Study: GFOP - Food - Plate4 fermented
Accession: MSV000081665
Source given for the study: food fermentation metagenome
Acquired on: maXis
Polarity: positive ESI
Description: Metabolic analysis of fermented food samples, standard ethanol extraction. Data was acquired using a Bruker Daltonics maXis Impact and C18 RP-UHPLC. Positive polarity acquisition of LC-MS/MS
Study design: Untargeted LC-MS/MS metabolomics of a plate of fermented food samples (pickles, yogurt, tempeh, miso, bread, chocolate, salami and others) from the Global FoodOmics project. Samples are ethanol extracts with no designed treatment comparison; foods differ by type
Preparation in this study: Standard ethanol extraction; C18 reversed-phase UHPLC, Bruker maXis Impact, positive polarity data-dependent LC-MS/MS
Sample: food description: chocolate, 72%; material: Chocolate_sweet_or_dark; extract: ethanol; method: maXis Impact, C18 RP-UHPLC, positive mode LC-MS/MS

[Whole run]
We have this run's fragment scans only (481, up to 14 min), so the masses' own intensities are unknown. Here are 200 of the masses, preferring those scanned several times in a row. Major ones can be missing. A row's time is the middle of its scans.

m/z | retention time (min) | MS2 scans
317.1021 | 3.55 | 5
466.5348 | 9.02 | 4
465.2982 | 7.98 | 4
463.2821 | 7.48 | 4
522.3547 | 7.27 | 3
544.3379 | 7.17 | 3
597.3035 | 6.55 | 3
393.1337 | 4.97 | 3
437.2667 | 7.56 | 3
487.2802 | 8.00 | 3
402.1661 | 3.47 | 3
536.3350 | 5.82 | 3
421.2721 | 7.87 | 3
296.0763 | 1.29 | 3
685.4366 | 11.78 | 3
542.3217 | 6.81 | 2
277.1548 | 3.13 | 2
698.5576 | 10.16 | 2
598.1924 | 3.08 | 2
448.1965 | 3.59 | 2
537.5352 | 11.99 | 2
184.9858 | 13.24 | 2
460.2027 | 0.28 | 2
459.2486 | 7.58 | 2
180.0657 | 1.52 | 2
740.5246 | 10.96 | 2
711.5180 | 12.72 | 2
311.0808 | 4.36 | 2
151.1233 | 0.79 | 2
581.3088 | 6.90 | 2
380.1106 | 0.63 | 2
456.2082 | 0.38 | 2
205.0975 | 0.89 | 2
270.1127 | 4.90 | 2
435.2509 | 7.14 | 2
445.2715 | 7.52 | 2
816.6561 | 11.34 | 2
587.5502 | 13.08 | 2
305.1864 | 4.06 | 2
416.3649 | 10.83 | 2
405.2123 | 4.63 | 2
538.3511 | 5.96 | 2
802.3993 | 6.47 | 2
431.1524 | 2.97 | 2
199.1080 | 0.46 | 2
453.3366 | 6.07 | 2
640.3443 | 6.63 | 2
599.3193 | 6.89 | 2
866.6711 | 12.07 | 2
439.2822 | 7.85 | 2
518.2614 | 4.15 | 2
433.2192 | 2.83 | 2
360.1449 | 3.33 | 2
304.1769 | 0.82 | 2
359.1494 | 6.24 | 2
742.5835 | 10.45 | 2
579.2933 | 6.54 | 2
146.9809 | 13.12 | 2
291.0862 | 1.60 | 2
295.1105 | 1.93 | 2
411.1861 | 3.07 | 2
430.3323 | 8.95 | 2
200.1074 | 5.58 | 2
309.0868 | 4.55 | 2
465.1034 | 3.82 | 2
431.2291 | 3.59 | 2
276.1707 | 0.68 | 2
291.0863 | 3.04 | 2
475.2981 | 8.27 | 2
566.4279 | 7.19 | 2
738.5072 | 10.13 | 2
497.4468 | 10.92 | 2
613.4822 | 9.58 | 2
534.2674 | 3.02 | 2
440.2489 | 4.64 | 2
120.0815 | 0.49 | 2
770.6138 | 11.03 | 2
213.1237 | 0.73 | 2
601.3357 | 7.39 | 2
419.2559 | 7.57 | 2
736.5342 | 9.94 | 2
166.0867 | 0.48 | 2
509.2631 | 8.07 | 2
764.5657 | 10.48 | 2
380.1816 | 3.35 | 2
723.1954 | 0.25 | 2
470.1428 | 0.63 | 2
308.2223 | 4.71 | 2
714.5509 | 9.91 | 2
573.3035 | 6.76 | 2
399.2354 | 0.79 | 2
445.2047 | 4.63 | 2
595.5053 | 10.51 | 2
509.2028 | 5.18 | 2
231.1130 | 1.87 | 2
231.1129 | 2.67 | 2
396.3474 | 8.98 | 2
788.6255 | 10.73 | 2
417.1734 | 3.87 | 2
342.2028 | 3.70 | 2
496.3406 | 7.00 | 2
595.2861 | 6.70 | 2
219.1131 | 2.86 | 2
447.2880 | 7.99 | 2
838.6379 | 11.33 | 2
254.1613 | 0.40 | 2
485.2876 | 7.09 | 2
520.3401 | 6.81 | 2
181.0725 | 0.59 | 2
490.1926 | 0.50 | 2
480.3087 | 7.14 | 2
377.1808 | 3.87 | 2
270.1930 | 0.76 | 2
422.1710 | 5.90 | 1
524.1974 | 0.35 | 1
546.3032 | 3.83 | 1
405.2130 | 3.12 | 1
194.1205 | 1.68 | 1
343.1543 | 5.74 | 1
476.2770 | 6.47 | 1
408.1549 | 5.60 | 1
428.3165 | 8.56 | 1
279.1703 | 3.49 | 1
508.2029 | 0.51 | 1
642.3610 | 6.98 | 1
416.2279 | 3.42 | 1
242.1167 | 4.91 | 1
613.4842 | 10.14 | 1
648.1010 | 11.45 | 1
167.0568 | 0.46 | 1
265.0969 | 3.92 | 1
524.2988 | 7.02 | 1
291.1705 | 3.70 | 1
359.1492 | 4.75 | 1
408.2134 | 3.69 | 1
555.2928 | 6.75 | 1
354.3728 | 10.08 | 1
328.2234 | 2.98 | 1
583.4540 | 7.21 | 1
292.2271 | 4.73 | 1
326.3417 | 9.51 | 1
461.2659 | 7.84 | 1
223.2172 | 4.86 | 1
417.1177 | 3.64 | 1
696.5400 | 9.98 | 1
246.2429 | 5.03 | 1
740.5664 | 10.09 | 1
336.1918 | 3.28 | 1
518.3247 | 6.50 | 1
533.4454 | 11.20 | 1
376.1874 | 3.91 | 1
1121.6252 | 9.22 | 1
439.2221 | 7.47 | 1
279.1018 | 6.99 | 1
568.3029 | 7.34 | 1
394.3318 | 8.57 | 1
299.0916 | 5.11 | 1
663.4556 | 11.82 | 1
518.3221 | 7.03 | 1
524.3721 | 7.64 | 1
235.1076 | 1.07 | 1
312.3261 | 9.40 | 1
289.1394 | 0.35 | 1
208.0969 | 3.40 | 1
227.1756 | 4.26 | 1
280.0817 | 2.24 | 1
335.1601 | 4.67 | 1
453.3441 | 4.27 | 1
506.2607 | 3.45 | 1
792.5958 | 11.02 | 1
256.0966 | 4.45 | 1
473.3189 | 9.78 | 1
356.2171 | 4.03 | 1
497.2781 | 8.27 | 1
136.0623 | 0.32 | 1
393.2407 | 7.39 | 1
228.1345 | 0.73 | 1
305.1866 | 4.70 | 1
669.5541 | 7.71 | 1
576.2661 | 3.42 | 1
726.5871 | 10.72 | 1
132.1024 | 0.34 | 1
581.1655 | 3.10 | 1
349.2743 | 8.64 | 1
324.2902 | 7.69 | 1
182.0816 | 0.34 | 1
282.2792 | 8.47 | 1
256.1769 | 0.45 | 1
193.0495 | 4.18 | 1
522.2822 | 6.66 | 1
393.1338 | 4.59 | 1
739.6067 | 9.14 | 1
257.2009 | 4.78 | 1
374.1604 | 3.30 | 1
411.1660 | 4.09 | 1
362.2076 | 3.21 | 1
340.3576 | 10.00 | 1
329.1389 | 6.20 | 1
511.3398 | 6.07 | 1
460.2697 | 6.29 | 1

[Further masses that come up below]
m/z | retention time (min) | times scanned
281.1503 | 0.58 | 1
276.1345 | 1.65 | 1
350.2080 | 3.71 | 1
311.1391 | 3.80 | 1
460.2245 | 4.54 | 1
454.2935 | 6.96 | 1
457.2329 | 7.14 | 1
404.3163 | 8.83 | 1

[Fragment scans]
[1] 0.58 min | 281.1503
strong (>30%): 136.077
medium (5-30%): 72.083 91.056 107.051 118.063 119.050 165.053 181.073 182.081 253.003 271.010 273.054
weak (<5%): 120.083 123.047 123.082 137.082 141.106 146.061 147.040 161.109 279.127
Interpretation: Tyrosyl-Valine, CC(C)C(NC(=O)C(N)Cc1ccc(O)cc1)C(=O)O or a close isomer (C14H20N2O4, [M+H]+). (p = 0.93). Likely class: Carboxylic acids and derivatives. This scan alone may not settle the call.
Fragment ions:
  91.056 = C7H7+
  119.050 = C8H7O+
  136.077 = C8H10NO+
  146.061 = C9H8NO+
  147.040 = C4H7N2O4+
  161.109 = C10H13N2+
  181.073 = C9H11NO3+•

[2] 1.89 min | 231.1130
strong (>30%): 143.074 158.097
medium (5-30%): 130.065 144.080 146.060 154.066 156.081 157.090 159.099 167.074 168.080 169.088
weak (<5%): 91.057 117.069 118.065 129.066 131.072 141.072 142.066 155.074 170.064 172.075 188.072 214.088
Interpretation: Tetrahydroharman-3-carboxylic acid, C13H14N2O2, [M+H]+, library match (level 2). SMILES CC1NC(C(=O)O)Cc2c1[nH]c1ccccc21.
Fragment ions:
  118.065 = C8H8N+
  130.065 = C9H8N+ indolylmethyl (quinolinium)
  142.066 = C10H8N+ loss of C3H7NO2
  143.074 = C10H9N+•
  146.060 = C9H8NO+ loss of C4H7NO
  154.066 = C11H8N+ loss of C2H7NO2
  156.081 = C11H10N+ loss of C2H5NO2
  157.090 = C11H11N+•
  158.097 = C11H12N+ loss of C2H3NO2
  188.072 = C11H10NO2+ loss of C2H5N
  214.088 = C13H12NO2+ loss of NH3

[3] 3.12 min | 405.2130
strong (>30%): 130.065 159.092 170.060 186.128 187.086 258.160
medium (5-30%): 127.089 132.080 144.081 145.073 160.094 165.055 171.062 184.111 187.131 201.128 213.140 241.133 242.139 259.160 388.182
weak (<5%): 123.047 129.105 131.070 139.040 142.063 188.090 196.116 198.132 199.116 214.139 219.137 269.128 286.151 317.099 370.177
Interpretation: Tentatively CC(C)C(NC(=O)C(N)Cc1c[nH]c2ccccc12)C(=O)NC(C(=O)O)C(C)O or a related isomer (C20H28N4O5, [M+H]+). (p = 0.64).
Fragment ions:
  130.065 = C9H8N+
  144.081 = C10H10N+
  145.073 = C4H9N4O2+
  159.092 = C10H11N2+
  165.055 = C9H9O3+
  170.060 = C11H8NO+
  186.128 = C13H16N+
  201.128 = C14H17O+
  213.140 = C14H17N2+
  241.133 = C12H19NO4+•

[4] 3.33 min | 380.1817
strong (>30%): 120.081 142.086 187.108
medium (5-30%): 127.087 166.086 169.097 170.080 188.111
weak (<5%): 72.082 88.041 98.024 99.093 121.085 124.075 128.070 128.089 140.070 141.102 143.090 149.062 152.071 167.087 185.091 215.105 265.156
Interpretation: Tentatively Asp-Val-Phe, CC(C)C(NC(=O)C(N)CC(=O)O)C(=O)NC(Cc1ccccc1)C(=O)O or a related isomer (C18H25N3O6, [M+H]+). (p = 0.70). Likely class: Polypeptides.
Fragment ions:
  120.081 = C8H10N+
  127.087 = C6H11N2O+
  142.086 = C7H12NO2+
  166.086 = C9H12NO2+
  187.108 = C8H15N2O3+

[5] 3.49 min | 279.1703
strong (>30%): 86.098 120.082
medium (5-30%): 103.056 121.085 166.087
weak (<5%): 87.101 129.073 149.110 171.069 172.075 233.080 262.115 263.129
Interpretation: Tentatively 2-[[(2S)-2-amino-3-phenylpropanoyl]amino]hexanoic acid, CCCCC(NC(=O)C(N)Cc1ccccc1)C(=O)O or a related isomer (C15H22N2O3, [M+H]+). (p = 0.52). Likely class: Carboxylic acids and derivatives. This scan alone may not settle the call.
Fragment ions:
  120.082 = C8H10N+
  166.087 = C9H12NO2+

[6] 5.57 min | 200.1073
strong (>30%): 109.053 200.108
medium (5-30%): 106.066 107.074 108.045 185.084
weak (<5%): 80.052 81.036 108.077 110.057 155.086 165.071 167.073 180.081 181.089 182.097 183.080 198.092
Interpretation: Tentatively 3-(4-methylanilino)phenol, Cc1ccc(Nc2cccc(O)c2)cc1 or a related isomer (C13H13NO, [M+H]+). (p = 0.51). Likely class: Benzene and substituted derivatives.
Fragment ions:
  106.066 = C7H8N+ loss of C6H6O
  107.074 = C7H9N+•
  108.045 = C6H6NO+ loss of C7H8
  109.053 = C6H7NO+•
  200.108 = C13H14NO+ (precursor)

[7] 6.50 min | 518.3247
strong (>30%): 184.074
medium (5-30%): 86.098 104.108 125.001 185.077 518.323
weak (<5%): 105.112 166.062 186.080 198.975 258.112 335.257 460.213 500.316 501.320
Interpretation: Lipid: LPC 18:3 (C26H48NO7P, [M+H]+). Double-bond position and branching are not determined.
Fragment ions:
  104.108 = C5H14NO+
  125.001 = C2H6O4P+
  184.074 = C5H15NO4P+
  518.323 = C26H49NO7P+ (precursor)

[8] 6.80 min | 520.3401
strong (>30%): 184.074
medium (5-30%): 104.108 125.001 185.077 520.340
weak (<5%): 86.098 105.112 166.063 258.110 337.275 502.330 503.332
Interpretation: Level 3: LPC 18:2 | C26H50NO7P | [M+H]+.
Fragment ions:
  104.108 = C5H14NO+
  125.001 = C2H6O4P+
  184.074 = C5H15NO4P+
  502.330 = C26H49NO6P+ loss of H2O
  520.340 = C26H51NO7P+ (precursor)

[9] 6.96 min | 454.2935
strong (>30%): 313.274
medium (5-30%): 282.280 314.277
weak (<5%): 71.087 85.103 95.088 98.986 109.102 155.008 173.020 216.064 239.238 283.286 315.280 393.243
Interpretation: Fragments are those of a lysophosphatidylethanolamine. Mass fits LPE 16:0, C21H44NO7P, as [M+H]+.
Fragment ions:
  282.280 = C18H36NO+
  313.274 = C19H37O3+

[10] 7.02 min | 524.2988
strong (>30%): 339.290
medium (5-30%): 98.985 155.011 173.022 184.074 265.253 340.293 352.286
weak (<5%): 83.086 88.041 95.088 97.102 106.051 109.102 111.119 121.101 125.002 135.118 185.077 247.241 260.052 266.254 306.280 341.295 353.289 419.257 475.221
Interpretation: C24H46NO9P, [M+H]+: LPS 18:1 or an isomer (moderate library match).
Fragment ions:
  98.985 = H4O4P+
  106.051 = C3H8NO3+
  109.102 = C8H13+
  121.101 = C9H13+
  155.011 = C3H8O5P+
  173.022 = C3H10O6P+
  265.253 = C18H33O+
  339.290 = C21H39O3+
  352.286 = C21H38NO3+

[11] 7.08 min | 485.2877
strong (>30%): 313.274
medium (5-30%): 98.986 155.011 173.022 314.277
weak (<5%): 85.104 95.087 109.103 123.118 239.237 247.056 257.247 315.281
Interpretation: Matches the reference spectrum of LPG 16:0: C22H45O9P, ion [M+H]+.
Fragment ions:
  155.011 = C3H8O5P+
  173.022 = C3H10O6P+
  239.237 = C16H31O+
  313.274 = C19H37O3+

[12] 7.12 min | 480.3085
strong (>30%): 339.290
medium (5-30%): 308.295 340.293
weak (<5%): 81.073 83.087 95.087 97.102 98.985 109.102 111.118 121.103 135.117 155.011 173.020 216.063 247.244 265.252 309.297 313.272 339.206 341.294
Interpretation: lysophosphatidylethanolamine; LPE 18:1; C23H46NO7P; [M+H]+.
Fragment ions:
  155.011 = C3H8O5P+
  308.295 = C20H38NO+
  339.290 = C21H39O3+

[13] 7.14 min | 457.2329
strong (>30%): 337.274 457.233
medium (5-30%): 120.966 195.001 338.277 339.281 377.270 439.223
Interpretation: A weak lead: LPA 18:2, C21H39O7P, [M+Na]+.

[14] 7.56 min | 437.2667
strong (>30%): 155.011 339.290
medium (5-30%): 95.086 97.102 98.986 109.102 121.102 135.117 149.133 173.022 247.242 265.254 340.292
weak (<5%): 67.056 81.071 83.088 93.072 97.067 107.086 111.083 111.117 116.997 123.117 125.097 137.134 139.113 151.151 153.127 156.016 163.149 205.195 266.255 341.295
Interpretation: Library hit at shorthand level: LPA 18:1 | C21H41O7P | [M+H]+.
Fragment ions:
  95.086 = C7H11+
  97.102 = C7H13+
  107.086 = C8H11+
  109.102 = C8H13+
  111.117 = C8H15+
  121.102 = C9H13+
  123.117 = C9H15+
  135.117 = C10H15+
  137.134 = C10H17+
  149.133 = C11H17+
  155.011 = C3H8O5P+
  163.149 = C12H19+
  173.022 = C3H10O6P+
  265.254 = C18H33O+
  339.290 = C21H39O3+ loss of H3PO4

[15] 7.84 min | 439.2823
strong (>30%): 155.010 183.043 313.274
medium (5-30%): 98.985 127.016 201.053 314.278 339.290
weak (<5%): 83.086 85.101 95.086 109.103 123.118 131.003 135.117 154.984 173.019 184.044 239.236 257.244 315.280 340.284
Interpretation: Tentatively CCCCCCCCCCCCCCCC(=O)OCC(O)COP(=O)(O)OCC or a related isomer (C21H43O7P, [M+H]+). (p = 0.69). Likely class: Glycerophospholipids.
Fragment ions:
  98.985 = H4O4P+
  127.016 = C2H8O4P+
  183.043 = C5H12O5P+
  201.053 = C5H14O6P+
  313.274 = C19H37O3+
  339.290 = C21H39O3+

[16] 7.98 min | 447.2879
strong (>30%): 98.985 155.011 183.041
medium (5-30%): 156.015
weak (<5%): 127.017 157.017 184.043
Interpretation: A weak lead: LPA 20:1, C23H45O7P, [M+H-H2O]+. This ion alone may not settle the call. (p = 0.54).
Fragment ions:
  98.985 = H4O4P+
  155.011 = C3H8O5P+

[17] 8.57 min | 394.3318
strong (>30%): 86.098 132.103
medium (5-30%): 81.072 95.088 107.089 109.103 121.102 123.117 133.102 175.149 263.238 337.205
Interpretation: A weak lead: FA 18:2 amide of leucine, C24H43NO3, [M+H]+. (p = 0.64).
Fragment ions:
  121.102 = C9H13+
  123.117 = C9H15+
  132.103 = C6H14NO2+
  133.102 = C10H13+
  175.149 = C13H19+
  263.238 = C18H31O+

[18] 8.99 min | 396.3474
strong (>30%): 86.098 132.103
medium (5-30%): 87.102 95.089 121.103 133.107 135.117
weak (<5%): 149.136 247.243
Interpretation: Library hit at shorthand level: FA 18:1 amide of leucine | C24H45NO3 | [M+H]+. Belongs to N-acyl amide.
Fragment ions:
  132.103 = C6H14NO2+
  135.117 = C10H15+
  247.243 = C18H31+

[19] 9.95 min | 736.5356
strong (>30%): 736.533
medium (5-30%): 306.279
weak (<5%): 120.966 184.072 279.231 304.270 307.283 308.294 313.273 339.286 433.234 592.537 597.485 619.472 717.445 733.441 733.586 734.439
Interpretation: A weak lead: HexCer 34:2;O3, C40H75NO9, [M+Na]+. This ion alone may not settle the call. (p = 0.65).
Fragment ions:
  279.231 = C16H32NaO2+
  308.294 = C18H39NNaO+
  433.234 = C20H35NO9+•
  597.485 = C37H66NaO4+
  736.533 = C40H75NNaO9+ (precursor)

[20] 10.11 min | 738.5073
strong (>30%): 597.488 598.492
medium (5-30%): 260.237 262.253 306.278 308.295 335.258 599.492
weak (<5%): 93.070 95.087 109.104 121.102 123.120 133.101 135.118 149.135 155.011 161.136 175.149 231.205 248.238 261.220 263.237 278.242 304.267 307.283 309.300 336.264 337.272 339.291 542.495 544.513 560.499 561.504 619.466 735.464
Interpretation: phosphatidylethanolamine; PE 36:5; C41H72NO8P; [M+H]+. Sum composition; the individual chains are not resolved.
Fragment ions:
  260.237 = C18H30N+
  263.237 = C18H31O+
  308.295 = C20H38NO+
  542.495 = C36H64NO2+

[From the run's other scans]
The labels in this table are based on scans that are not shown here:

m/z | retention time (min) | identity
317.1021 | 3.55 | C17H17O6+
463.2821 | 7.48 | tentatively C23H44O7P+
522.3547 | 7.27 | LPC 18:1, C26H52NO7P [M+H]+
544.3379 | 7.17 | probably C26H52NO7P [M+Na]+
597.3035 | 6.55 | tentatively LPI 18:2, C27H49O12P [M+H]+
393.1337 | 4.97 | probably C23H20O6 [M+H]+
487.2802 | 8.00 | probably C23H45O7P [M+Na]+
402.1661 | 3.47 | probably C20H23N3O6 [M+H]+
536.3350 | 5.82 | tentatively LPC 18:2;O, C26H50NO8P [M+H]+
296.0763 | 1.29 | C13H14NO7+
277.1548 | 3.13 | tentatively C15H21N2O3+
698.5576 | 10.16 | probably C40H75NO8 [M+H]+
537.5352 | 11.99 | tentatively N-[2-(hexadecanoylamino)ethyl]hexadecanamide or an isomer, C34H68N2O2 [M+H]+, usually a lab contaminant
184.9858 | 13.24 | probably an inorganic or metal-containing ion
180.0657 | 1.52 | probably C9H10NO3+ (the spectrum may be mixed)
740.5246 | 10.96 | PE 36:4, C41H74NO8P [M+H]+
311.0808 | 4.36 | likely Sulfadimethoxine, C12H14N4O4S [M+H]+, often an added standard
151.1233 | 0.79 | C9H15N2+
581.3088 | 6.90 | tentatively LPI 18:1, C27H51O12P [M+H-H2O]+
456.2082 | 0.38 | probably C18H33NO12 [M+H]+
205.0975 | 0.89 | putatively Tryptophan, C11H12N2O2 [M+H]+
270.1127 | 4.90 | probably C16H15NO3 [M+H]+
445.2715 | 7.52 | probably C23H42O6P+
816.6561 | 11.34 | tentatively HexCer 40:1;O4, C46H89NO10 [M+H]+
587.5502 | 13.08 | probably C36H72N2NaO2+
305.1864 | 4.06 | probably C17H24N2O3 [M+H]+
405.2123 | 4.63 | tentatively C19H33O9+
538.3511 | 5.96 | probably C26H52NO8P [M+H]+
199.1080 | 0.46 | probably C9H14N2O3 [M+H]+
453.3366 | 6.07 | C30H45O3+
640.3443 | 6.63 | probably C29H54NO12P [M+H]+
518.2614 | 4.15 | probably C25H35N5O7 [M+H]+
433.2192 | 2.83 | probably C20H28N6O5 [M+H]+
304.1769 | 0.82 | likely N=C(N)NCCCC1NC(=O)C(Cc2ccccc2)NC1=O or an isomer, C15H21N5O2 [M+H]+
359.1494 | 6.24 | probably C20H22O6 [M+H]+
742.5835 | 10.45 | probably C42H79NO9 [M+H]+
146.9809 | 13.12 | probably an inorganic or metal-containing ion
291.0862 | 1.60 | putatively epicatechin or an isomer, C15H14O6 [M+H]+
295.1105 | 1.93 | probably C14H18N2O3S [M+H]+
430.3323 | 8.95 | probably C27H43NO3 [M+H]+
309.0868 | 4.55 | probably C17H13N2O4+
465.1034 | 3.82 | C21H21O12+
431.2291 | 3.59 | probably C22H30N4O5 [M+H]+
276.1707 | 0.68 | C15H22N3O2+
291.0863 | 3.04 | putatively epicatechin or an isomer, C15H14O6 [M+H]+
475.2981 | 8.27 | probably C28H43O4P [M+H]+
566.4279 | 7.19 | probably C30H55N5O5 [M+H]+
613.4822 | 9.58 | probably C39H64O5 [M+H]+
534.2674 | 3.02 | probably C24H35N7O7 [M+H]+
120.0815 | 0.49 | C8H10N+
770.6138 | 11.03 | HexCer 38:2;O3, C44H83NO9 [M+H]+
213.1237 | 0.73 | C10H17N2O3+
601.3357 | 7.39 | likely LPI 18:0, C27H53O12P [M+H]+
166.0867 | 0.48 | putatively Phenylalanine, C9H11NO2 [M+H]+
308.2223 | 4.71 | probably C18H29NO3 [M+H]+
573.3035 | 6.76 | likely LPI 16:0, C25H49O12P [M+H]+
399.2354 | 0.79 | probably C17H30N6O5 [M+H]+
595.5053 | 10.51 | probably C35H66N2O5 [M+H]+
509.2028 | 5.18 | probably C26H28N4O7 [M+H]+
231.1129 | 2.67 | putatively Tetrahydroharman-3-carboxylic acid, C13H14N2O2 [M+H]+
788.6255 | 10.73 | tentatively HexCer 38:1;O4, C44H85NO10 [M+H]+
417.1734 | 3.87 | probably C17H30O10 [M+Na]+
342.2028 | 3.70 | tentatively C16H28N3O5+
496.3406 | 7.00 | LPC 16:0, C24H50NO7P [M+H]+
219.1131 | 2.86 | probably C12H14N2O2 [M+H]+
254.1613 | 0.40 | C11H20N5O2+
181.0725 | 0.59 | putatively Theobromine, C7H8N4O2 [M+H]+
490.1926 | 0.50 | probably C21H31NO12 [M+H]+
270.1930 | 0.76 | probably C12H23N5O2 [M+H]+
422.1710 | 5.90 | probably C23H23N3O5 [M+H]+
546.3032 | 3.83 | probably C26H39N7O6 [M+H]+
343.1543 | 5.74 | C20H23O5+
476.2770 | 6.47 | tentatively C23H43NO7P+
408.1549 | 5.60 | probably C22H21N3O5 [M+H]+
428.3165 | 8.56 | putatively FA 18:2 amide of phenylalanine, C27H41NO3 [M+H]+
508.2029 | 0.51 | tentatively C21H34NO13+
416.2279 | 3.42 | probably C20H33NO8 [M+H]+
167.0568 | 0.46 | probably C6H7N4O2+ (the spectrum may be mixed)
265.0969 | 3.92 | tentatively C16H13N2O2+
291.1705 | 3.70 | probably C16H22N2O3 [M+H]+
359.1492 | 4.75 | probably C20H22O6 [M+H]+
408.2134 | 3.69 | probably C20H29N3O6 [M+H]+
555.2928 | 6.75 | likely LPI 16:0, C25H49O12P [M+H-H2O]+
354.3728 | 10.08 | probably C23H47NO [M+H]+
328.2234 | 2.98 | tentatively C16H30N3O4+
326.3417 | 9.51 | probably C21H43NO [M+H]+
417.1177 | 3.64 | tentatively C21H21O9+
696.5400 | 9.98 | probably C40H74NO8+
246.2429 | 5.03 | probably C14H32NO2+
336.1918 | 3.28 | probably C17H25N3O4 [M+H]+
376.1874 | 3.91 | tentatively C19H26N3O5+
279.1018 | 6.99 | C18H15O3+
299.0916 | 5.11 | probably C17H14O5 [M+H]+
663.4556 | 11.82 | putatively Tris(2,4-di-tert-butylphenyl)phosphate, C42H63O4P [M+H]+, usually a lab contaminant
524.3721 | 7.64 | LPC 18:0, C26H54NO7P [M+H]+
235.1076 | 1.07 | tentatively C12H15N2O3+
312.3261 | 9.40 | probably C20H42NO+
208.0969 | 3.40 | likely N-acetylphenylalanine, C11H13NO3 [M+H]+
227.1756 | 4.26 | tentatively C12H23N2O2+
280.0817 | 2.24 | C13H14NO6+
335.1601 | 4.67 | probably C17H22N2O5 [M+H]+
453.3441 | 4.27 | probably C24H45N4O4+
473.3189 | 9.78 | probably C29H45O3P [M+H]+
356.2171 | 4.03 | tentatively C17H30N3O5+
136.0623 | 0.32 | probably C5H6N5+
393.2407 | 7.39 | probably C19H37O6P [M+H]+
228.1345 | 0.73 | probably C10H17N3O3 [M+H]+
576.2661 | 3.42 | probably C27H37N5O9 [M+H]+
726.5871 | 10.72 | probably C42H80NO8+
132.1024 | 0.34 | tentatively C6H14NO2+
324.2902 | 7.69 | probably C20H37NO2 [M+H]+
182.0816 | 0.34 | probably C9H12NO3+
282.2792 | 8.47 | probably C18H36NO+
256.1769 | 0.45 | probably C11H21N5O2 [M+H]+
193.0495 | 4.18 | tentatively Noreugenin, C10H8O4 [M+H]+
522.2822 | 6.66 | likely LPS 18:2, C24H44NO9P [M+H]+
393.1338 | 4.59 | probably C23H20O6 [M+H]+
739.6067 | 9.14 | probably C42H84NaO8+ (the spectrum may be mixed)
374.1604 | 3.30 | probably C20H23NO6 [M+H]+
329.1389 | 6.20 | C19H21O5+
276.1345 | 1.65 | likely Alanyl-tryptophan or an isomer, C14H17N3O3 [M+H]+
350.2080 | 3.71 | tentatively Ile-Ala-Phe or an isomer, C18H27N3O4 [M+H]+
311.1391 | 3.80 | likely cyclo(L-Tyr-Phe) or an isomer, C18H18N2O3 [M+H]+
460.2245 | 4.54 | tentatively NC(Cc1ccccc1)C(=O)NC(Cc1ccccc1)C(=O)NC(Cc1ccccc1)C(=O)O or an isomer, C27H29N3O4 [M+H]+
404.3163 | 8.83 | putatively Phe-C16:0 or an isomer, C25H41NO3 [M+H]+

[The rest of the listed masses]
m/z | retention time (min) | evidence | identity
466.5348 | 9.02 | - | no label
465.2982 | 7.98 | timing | probably [M+H]+ of the molecule that gives 447.2880 (tentatively LPA 20:1)
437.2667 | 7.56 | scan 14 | putatively LPA 18:1, C21H41O7P [M+H]+
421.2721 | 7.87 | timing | probably [M+H-H2O]+ of the molecule that gives 439.2822 (tentatively CCCCCCCCCCCCCCCC(=O)OCC(O)COP(=O)(O)OCC or an isomer)
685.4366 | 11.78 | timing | probably [M+Na]+ of the molecule that gives 663.4556 (putatively Tris(2,4-di-tert-butylphenyl)phosphate), usually a lab contaminant
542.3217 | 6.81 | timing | probably [M+Na]+ of the molecule that gives 520.3401 (LPC 18:2)
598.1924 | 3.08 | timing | probably [2M+NH4]+ of the molecule that gives 291.0863 (putatively epicatechin or an isomer)
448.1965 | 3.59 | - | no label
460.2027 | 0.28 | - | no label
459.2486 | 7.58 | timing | probably [M+Na]+ of the molecule that gives 437.2667 (putatively LPA 18:1)
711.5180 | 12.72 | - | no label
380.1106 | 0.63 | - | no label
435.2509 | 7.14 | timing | probably [M+H]+ of the molecule that gives 457.2329 (tentatively LPA 18:2)
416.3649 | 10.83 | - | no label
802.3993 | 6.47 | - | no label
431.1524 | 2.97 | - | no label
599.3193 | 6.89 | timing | probably [M+H]+ of the molecule that gives 581.3088 (tentatively LPI 18:1)
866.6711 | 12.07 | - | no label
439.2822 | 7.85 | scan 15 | tentatively CCCCCCCCCCCCCCCC(=O)OCC(O)COP(=O)(O)OCC or an isomer, C21H43O7P [M+H]+
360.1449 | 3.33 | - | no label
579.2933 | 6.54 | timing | probably [M+H-H2O]+ of the molecule that gives 597.3035 (tentatively LPI 18:2)
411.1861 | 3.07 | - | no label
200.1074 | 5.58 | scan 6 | tentatively 3-(4-methylanilino)phenol or an isomer, C13H13NO [M+H]+
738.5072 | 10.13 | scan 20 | PE 36:5, C41H72NO8P [M+H]+
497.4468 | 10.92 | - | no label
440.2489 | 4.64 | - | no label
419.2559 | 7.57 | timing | probably [M+H-H2O]+ of the molecule that gives 437.2667 (putatively LPA 18:1)
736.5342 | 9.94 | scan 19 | tentatively HexCer 34:2;O3, C40H75NO9 [M+Na]+
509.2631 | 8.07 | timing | probably [M+2Na-H]+ of the molecule that gives 487.2802 (C23H45O7P)
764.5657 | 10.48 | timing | probably [M+Na]+ of the molecule that gives 742.5835 (C42H79NO9)
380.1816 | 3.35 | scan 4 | tentatively Asp-Val-Phe or an isomer, C18H25N3O6 [M+H]+
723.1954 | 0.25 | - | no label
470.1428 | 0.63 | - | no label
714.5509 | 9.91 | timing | probably [M+H]+ of the molecule that gives 736.5342 (tentatively HexCer 34:2;O3)
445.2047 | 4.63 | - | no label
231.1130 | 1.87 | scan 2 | putatively Tetrahydroharman-3-carboxylic acid, C13H14N2O2 [M+H]+
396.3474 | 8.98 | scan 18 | putatively FA 18:1 amide of leucine, C24H45NO3 [M+H]+
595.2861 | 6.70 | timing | probably [M+Na]+ of the molecule that gives 573.3035 (likely LPI 16:0)
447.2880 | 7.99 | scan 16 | tentatively LPA 20:1, C23H45O7P [M+H-H2O]+
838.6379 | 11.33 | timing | probably [M+Na]+ of the molecule that gives 816.6561 (tentatively HexCer 40:1;O4)
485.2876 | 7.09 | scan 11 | putatively LPG 16:0, C22H45O9P [M+H]+
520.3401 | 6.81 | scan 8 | LPC 18:2, C26H50NO7P [M+H]+
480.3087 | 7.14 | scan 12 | LPE 18:1, C23H46NO7P [M+H]+
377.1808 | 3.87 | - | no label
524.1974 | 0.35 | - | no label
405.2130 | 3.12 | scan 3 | tentatively CC(C)C(NC(=O)C(N)Cc1c[nH]c2ccccc12)C(=O)NC(C(=O)O)C(C)O or an isomer, C20H28N4O5 [M+H]+
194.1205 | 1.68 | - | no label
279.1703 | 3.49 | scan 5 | tentatively 2-[[(2S)-2-amino-3-phenylpropanoyl]amino]hexanoic acid or an isomer, C15H22N2O3 [M+H]+
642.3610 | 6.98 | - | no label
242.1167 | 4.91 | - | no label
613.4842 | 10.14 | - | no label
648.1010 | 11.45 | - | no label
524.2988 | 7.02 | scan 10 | tentatively LPS 18:1 or an isomer, C24H46NO9P [M+H]+
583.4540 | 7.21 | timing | probably [M+NH4]+ of the molecule that gives 566.4279 (C30H55N5O5)
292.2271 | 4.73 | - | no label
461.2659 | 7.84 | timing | probably [M+Na]+ of the molecule that gives 439.2822 (tentatively CCCCCCCCCCCCCCCC(=O)OCC(O)COP(=O)(O)OCC or an isomer)
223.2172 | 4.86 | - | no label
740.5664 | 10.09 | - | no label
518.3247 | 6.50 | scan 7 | LPC 18:3, C26H48NO7P [M+H]+
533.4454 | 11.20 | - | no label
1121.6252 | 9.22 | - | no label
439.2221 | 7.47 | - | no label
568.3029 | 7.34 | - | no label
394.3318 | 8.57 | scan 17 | tentatively FA 18:2 amide of leucine, C24H43NO3 [M+H]+
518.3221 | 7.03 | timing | probably [M+Na]+ of the molecule that gives 496.3406 (LPC 16:0)
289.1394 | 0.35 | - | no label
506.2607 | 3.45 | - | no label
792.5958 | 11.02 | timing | probably [M+Na]+ of the molecule that gives 770.6138 (HexCer 38:2;O3)
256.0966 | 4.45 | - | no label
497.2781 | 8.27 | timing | probably [M+Na]+ of the molecule that gives 475.2981 (C28H43O4P)
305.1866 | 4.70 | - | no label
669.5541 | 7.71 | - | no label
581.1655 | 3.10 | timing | probably [2M+H]+ of the molecule that gives 291.0863 (putatively epicatechin or an isomer)
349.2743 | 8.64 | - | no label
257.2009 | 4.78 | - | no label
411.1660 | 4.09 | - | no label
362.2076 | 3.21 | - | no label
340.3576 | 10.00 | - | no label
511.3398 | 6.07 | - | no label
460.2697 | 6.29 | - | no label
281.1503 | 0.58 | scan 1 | likely Tyrosyl-Valine or an isomer, C14H20N2O4 [M+H]+
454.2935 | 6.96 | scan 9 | LPE 16:0, C21H44NO7P [M+H]+
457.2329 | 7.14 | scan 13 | tentatively LPA 18:2, C21H39O7P [M+Na]+

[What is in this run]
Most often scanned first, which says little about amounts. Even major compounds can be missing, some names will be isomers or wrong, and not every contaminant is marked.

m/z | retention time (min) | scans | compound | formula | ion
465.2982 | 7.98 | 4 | tentatively LPA 20:1 | C23H45O7P | probably [M+H]+
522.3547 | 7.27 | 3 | LPC 18:1 | C26H52NO7P | [M+H]+
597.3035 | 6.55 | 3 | tentatively LPI 18:2 | C27H49O12P | [M+H]+
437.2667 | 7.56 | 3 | putatively LPA 18:1 | C21H41O7P | [M+H]+
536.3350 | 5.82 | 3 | tentatively LPC 18:2;O | C26H50NO8P | [M+H]+
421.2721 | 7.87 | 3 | tentatively CCCCCCCCCCCCCCCC(=O)OCC(O)COP(=O)(O)OCC or an isomer | C21H43O7P | probably [M+H-H2O]+
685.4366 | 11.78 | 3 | putatively Tris(2,4-di-tert-butylphenyl)phosphate, usually a lab contaminant | C42H63O4P | probably [M+Na]+
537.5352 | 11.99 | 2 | tentatively N-[2-(hexadecanoylamino)ethyl]hexadecanamide or an isomer, usually a lab contaminant | C34H68N2O2 | [M+H]+
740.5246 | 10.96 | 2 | PE 36:4 | C41H74NO8P | [M+H]+
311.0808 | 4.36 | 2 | likely Sulfadimethoxine, often an added standard | C12H14N4O4S | [M+H]+
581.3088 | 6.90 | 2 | tentatively LPI 18:1 | C27H51O12P | [M+H-H2O]+
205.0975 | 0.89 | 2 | putatively Tryptophan | C11H12N2O2 | [M+H]+
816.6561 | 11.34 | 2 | tentatively HexCer 40:1;O4 | C46H89NO10 | [M+H]+
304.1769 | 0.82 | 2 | likely N=C(N)NCCCC1NC(=O)C(Cc2ccccc2)NC1=O or an isomer | C15H21N5O2 | [M+H]+
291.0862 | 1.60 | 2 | putatively epicatechin or an isomer | C15H14O6 | [M+H]+
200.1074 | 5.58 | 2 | tentatively 3-(4-methylanilino)phenol or an isomer | C13H13NO | [M+H]+
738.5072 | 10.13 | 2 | PE 36:5 | C41H72NO8P | [M+H]+
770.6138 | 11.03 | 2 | HexCer 38:2;O3 | C44H83NO9 | [M+H]+
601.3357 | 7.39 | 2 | likely LPI 18:0 | C27H53O12P | [M+H]+
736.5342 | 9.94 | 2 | tentatively HexCer 34:2;O3 | C40H75NO9 | [M+Na]+
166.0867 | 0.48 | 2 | putatively Phenylalanine | C9H11NO2 | [M+H]+
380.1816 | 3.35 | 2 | tentatively Asp-Val-Phe or an isomer | C18H25N3O6 | [M+H]+
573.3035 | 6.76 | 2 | likely LPI 16:0 | C25H49O12P | [M+H]+
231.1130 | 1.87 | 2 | putatively Tetrahydroharman-3-carboxylic acid | C13H14N2O2 | [M+H]+
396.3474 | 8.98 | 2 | putatively FA 18:1 amide of leucine | C24H45NO3 | [M+H]+
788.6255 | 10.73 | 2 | tentatively HexCer 38:1;O4 | C44H85NO10 | [M+H]+
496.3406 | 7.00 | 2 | LPC 16:0 | C24H50NO7P | [M+H]+
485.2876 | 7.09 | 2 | putatively LPG 16:0 | C22H45O9P | [M+H]+
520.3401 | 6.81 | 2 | LPC 18:2 | C26H50NO7P | [M+H]+
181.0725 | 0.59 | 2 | putatively Theobromine | C7H8N4O2 | [M+H]+
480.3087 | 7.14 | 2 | LPE 18:1 | C23H46NO7P | [M+H]+
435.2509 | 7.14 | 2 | tentatively LPA 18:2 | C21H39O7P | probably [M+H]+
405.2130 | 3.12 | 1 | tentatively CC(C)C(NC(=O)C(N)Cc1c[nH]c2ccccc12)C(=O)NC(C(=O)O)C(C)O or an isomer | C20H28N4O5 | [M+H]+
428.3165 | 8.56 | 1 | putatively FA 18:2 amide of phenylalanine | C27H41NO3 | [M+H]+
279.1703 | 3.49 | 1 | tentatively 2-[[(2S)-2-amino-3-phenylpropanoyl]amino]hexanoic acid or an isomer | C15H22N2O3 | [M+H]+
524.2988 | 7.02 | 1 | tentatively LPS 18:1 or an isomer | C24H46NO9P | [M+H]+
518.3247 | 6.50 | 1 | LPC 18:3 | C26H48NO7P | [M+H]+
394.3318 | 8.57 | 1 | tentatively FA 18:2 amide of leucine | C24H43NO3 | [M+H]+
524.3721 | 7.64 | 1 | LPC 18:0 | C26H54NO7P | [M+H]+
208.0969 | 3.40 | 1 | likely N-acetylphenylalanine | C11H13NO3 | [M+H]+
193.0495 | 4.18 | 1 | tentatively Noreugenin | C10H8O4 | [M+H]+
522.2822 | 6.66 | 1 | likely LPS 18:2 | C24H44NO9P | [M+H]+
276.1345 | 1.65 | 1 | likely Alanyl-tryptophan or an isomer | C14H17N3O3 | [M+H]+
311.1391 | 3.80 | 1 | likely cyclo(L-Tyr-Phe) or an isomer | C18H18N2O3 | [M+H]+
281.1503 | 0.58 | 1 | likely Tyrosyl-Valine or an isomer | C14H20N2O4 | [M+H]+
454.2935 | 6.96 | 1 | LPE 16:0 | C21H44NO7P | [M+H]+
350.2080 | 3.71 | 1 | tentatively Ile-Ala-Phe or an isomer | C18H27N3O4 | [M+H]+
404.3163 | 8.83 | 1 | putatively Phe-C16:0 or an isomer | C25H41NO3 | [M+H]+
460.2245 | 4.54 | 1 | tentatively NC(Cc1ccccc1)C(=O)NC(Cc1ccccc1)C(=O)NC(Cc1ccccc1)C(=O)O or an isomer | C27H29N3O4 | [M+H]+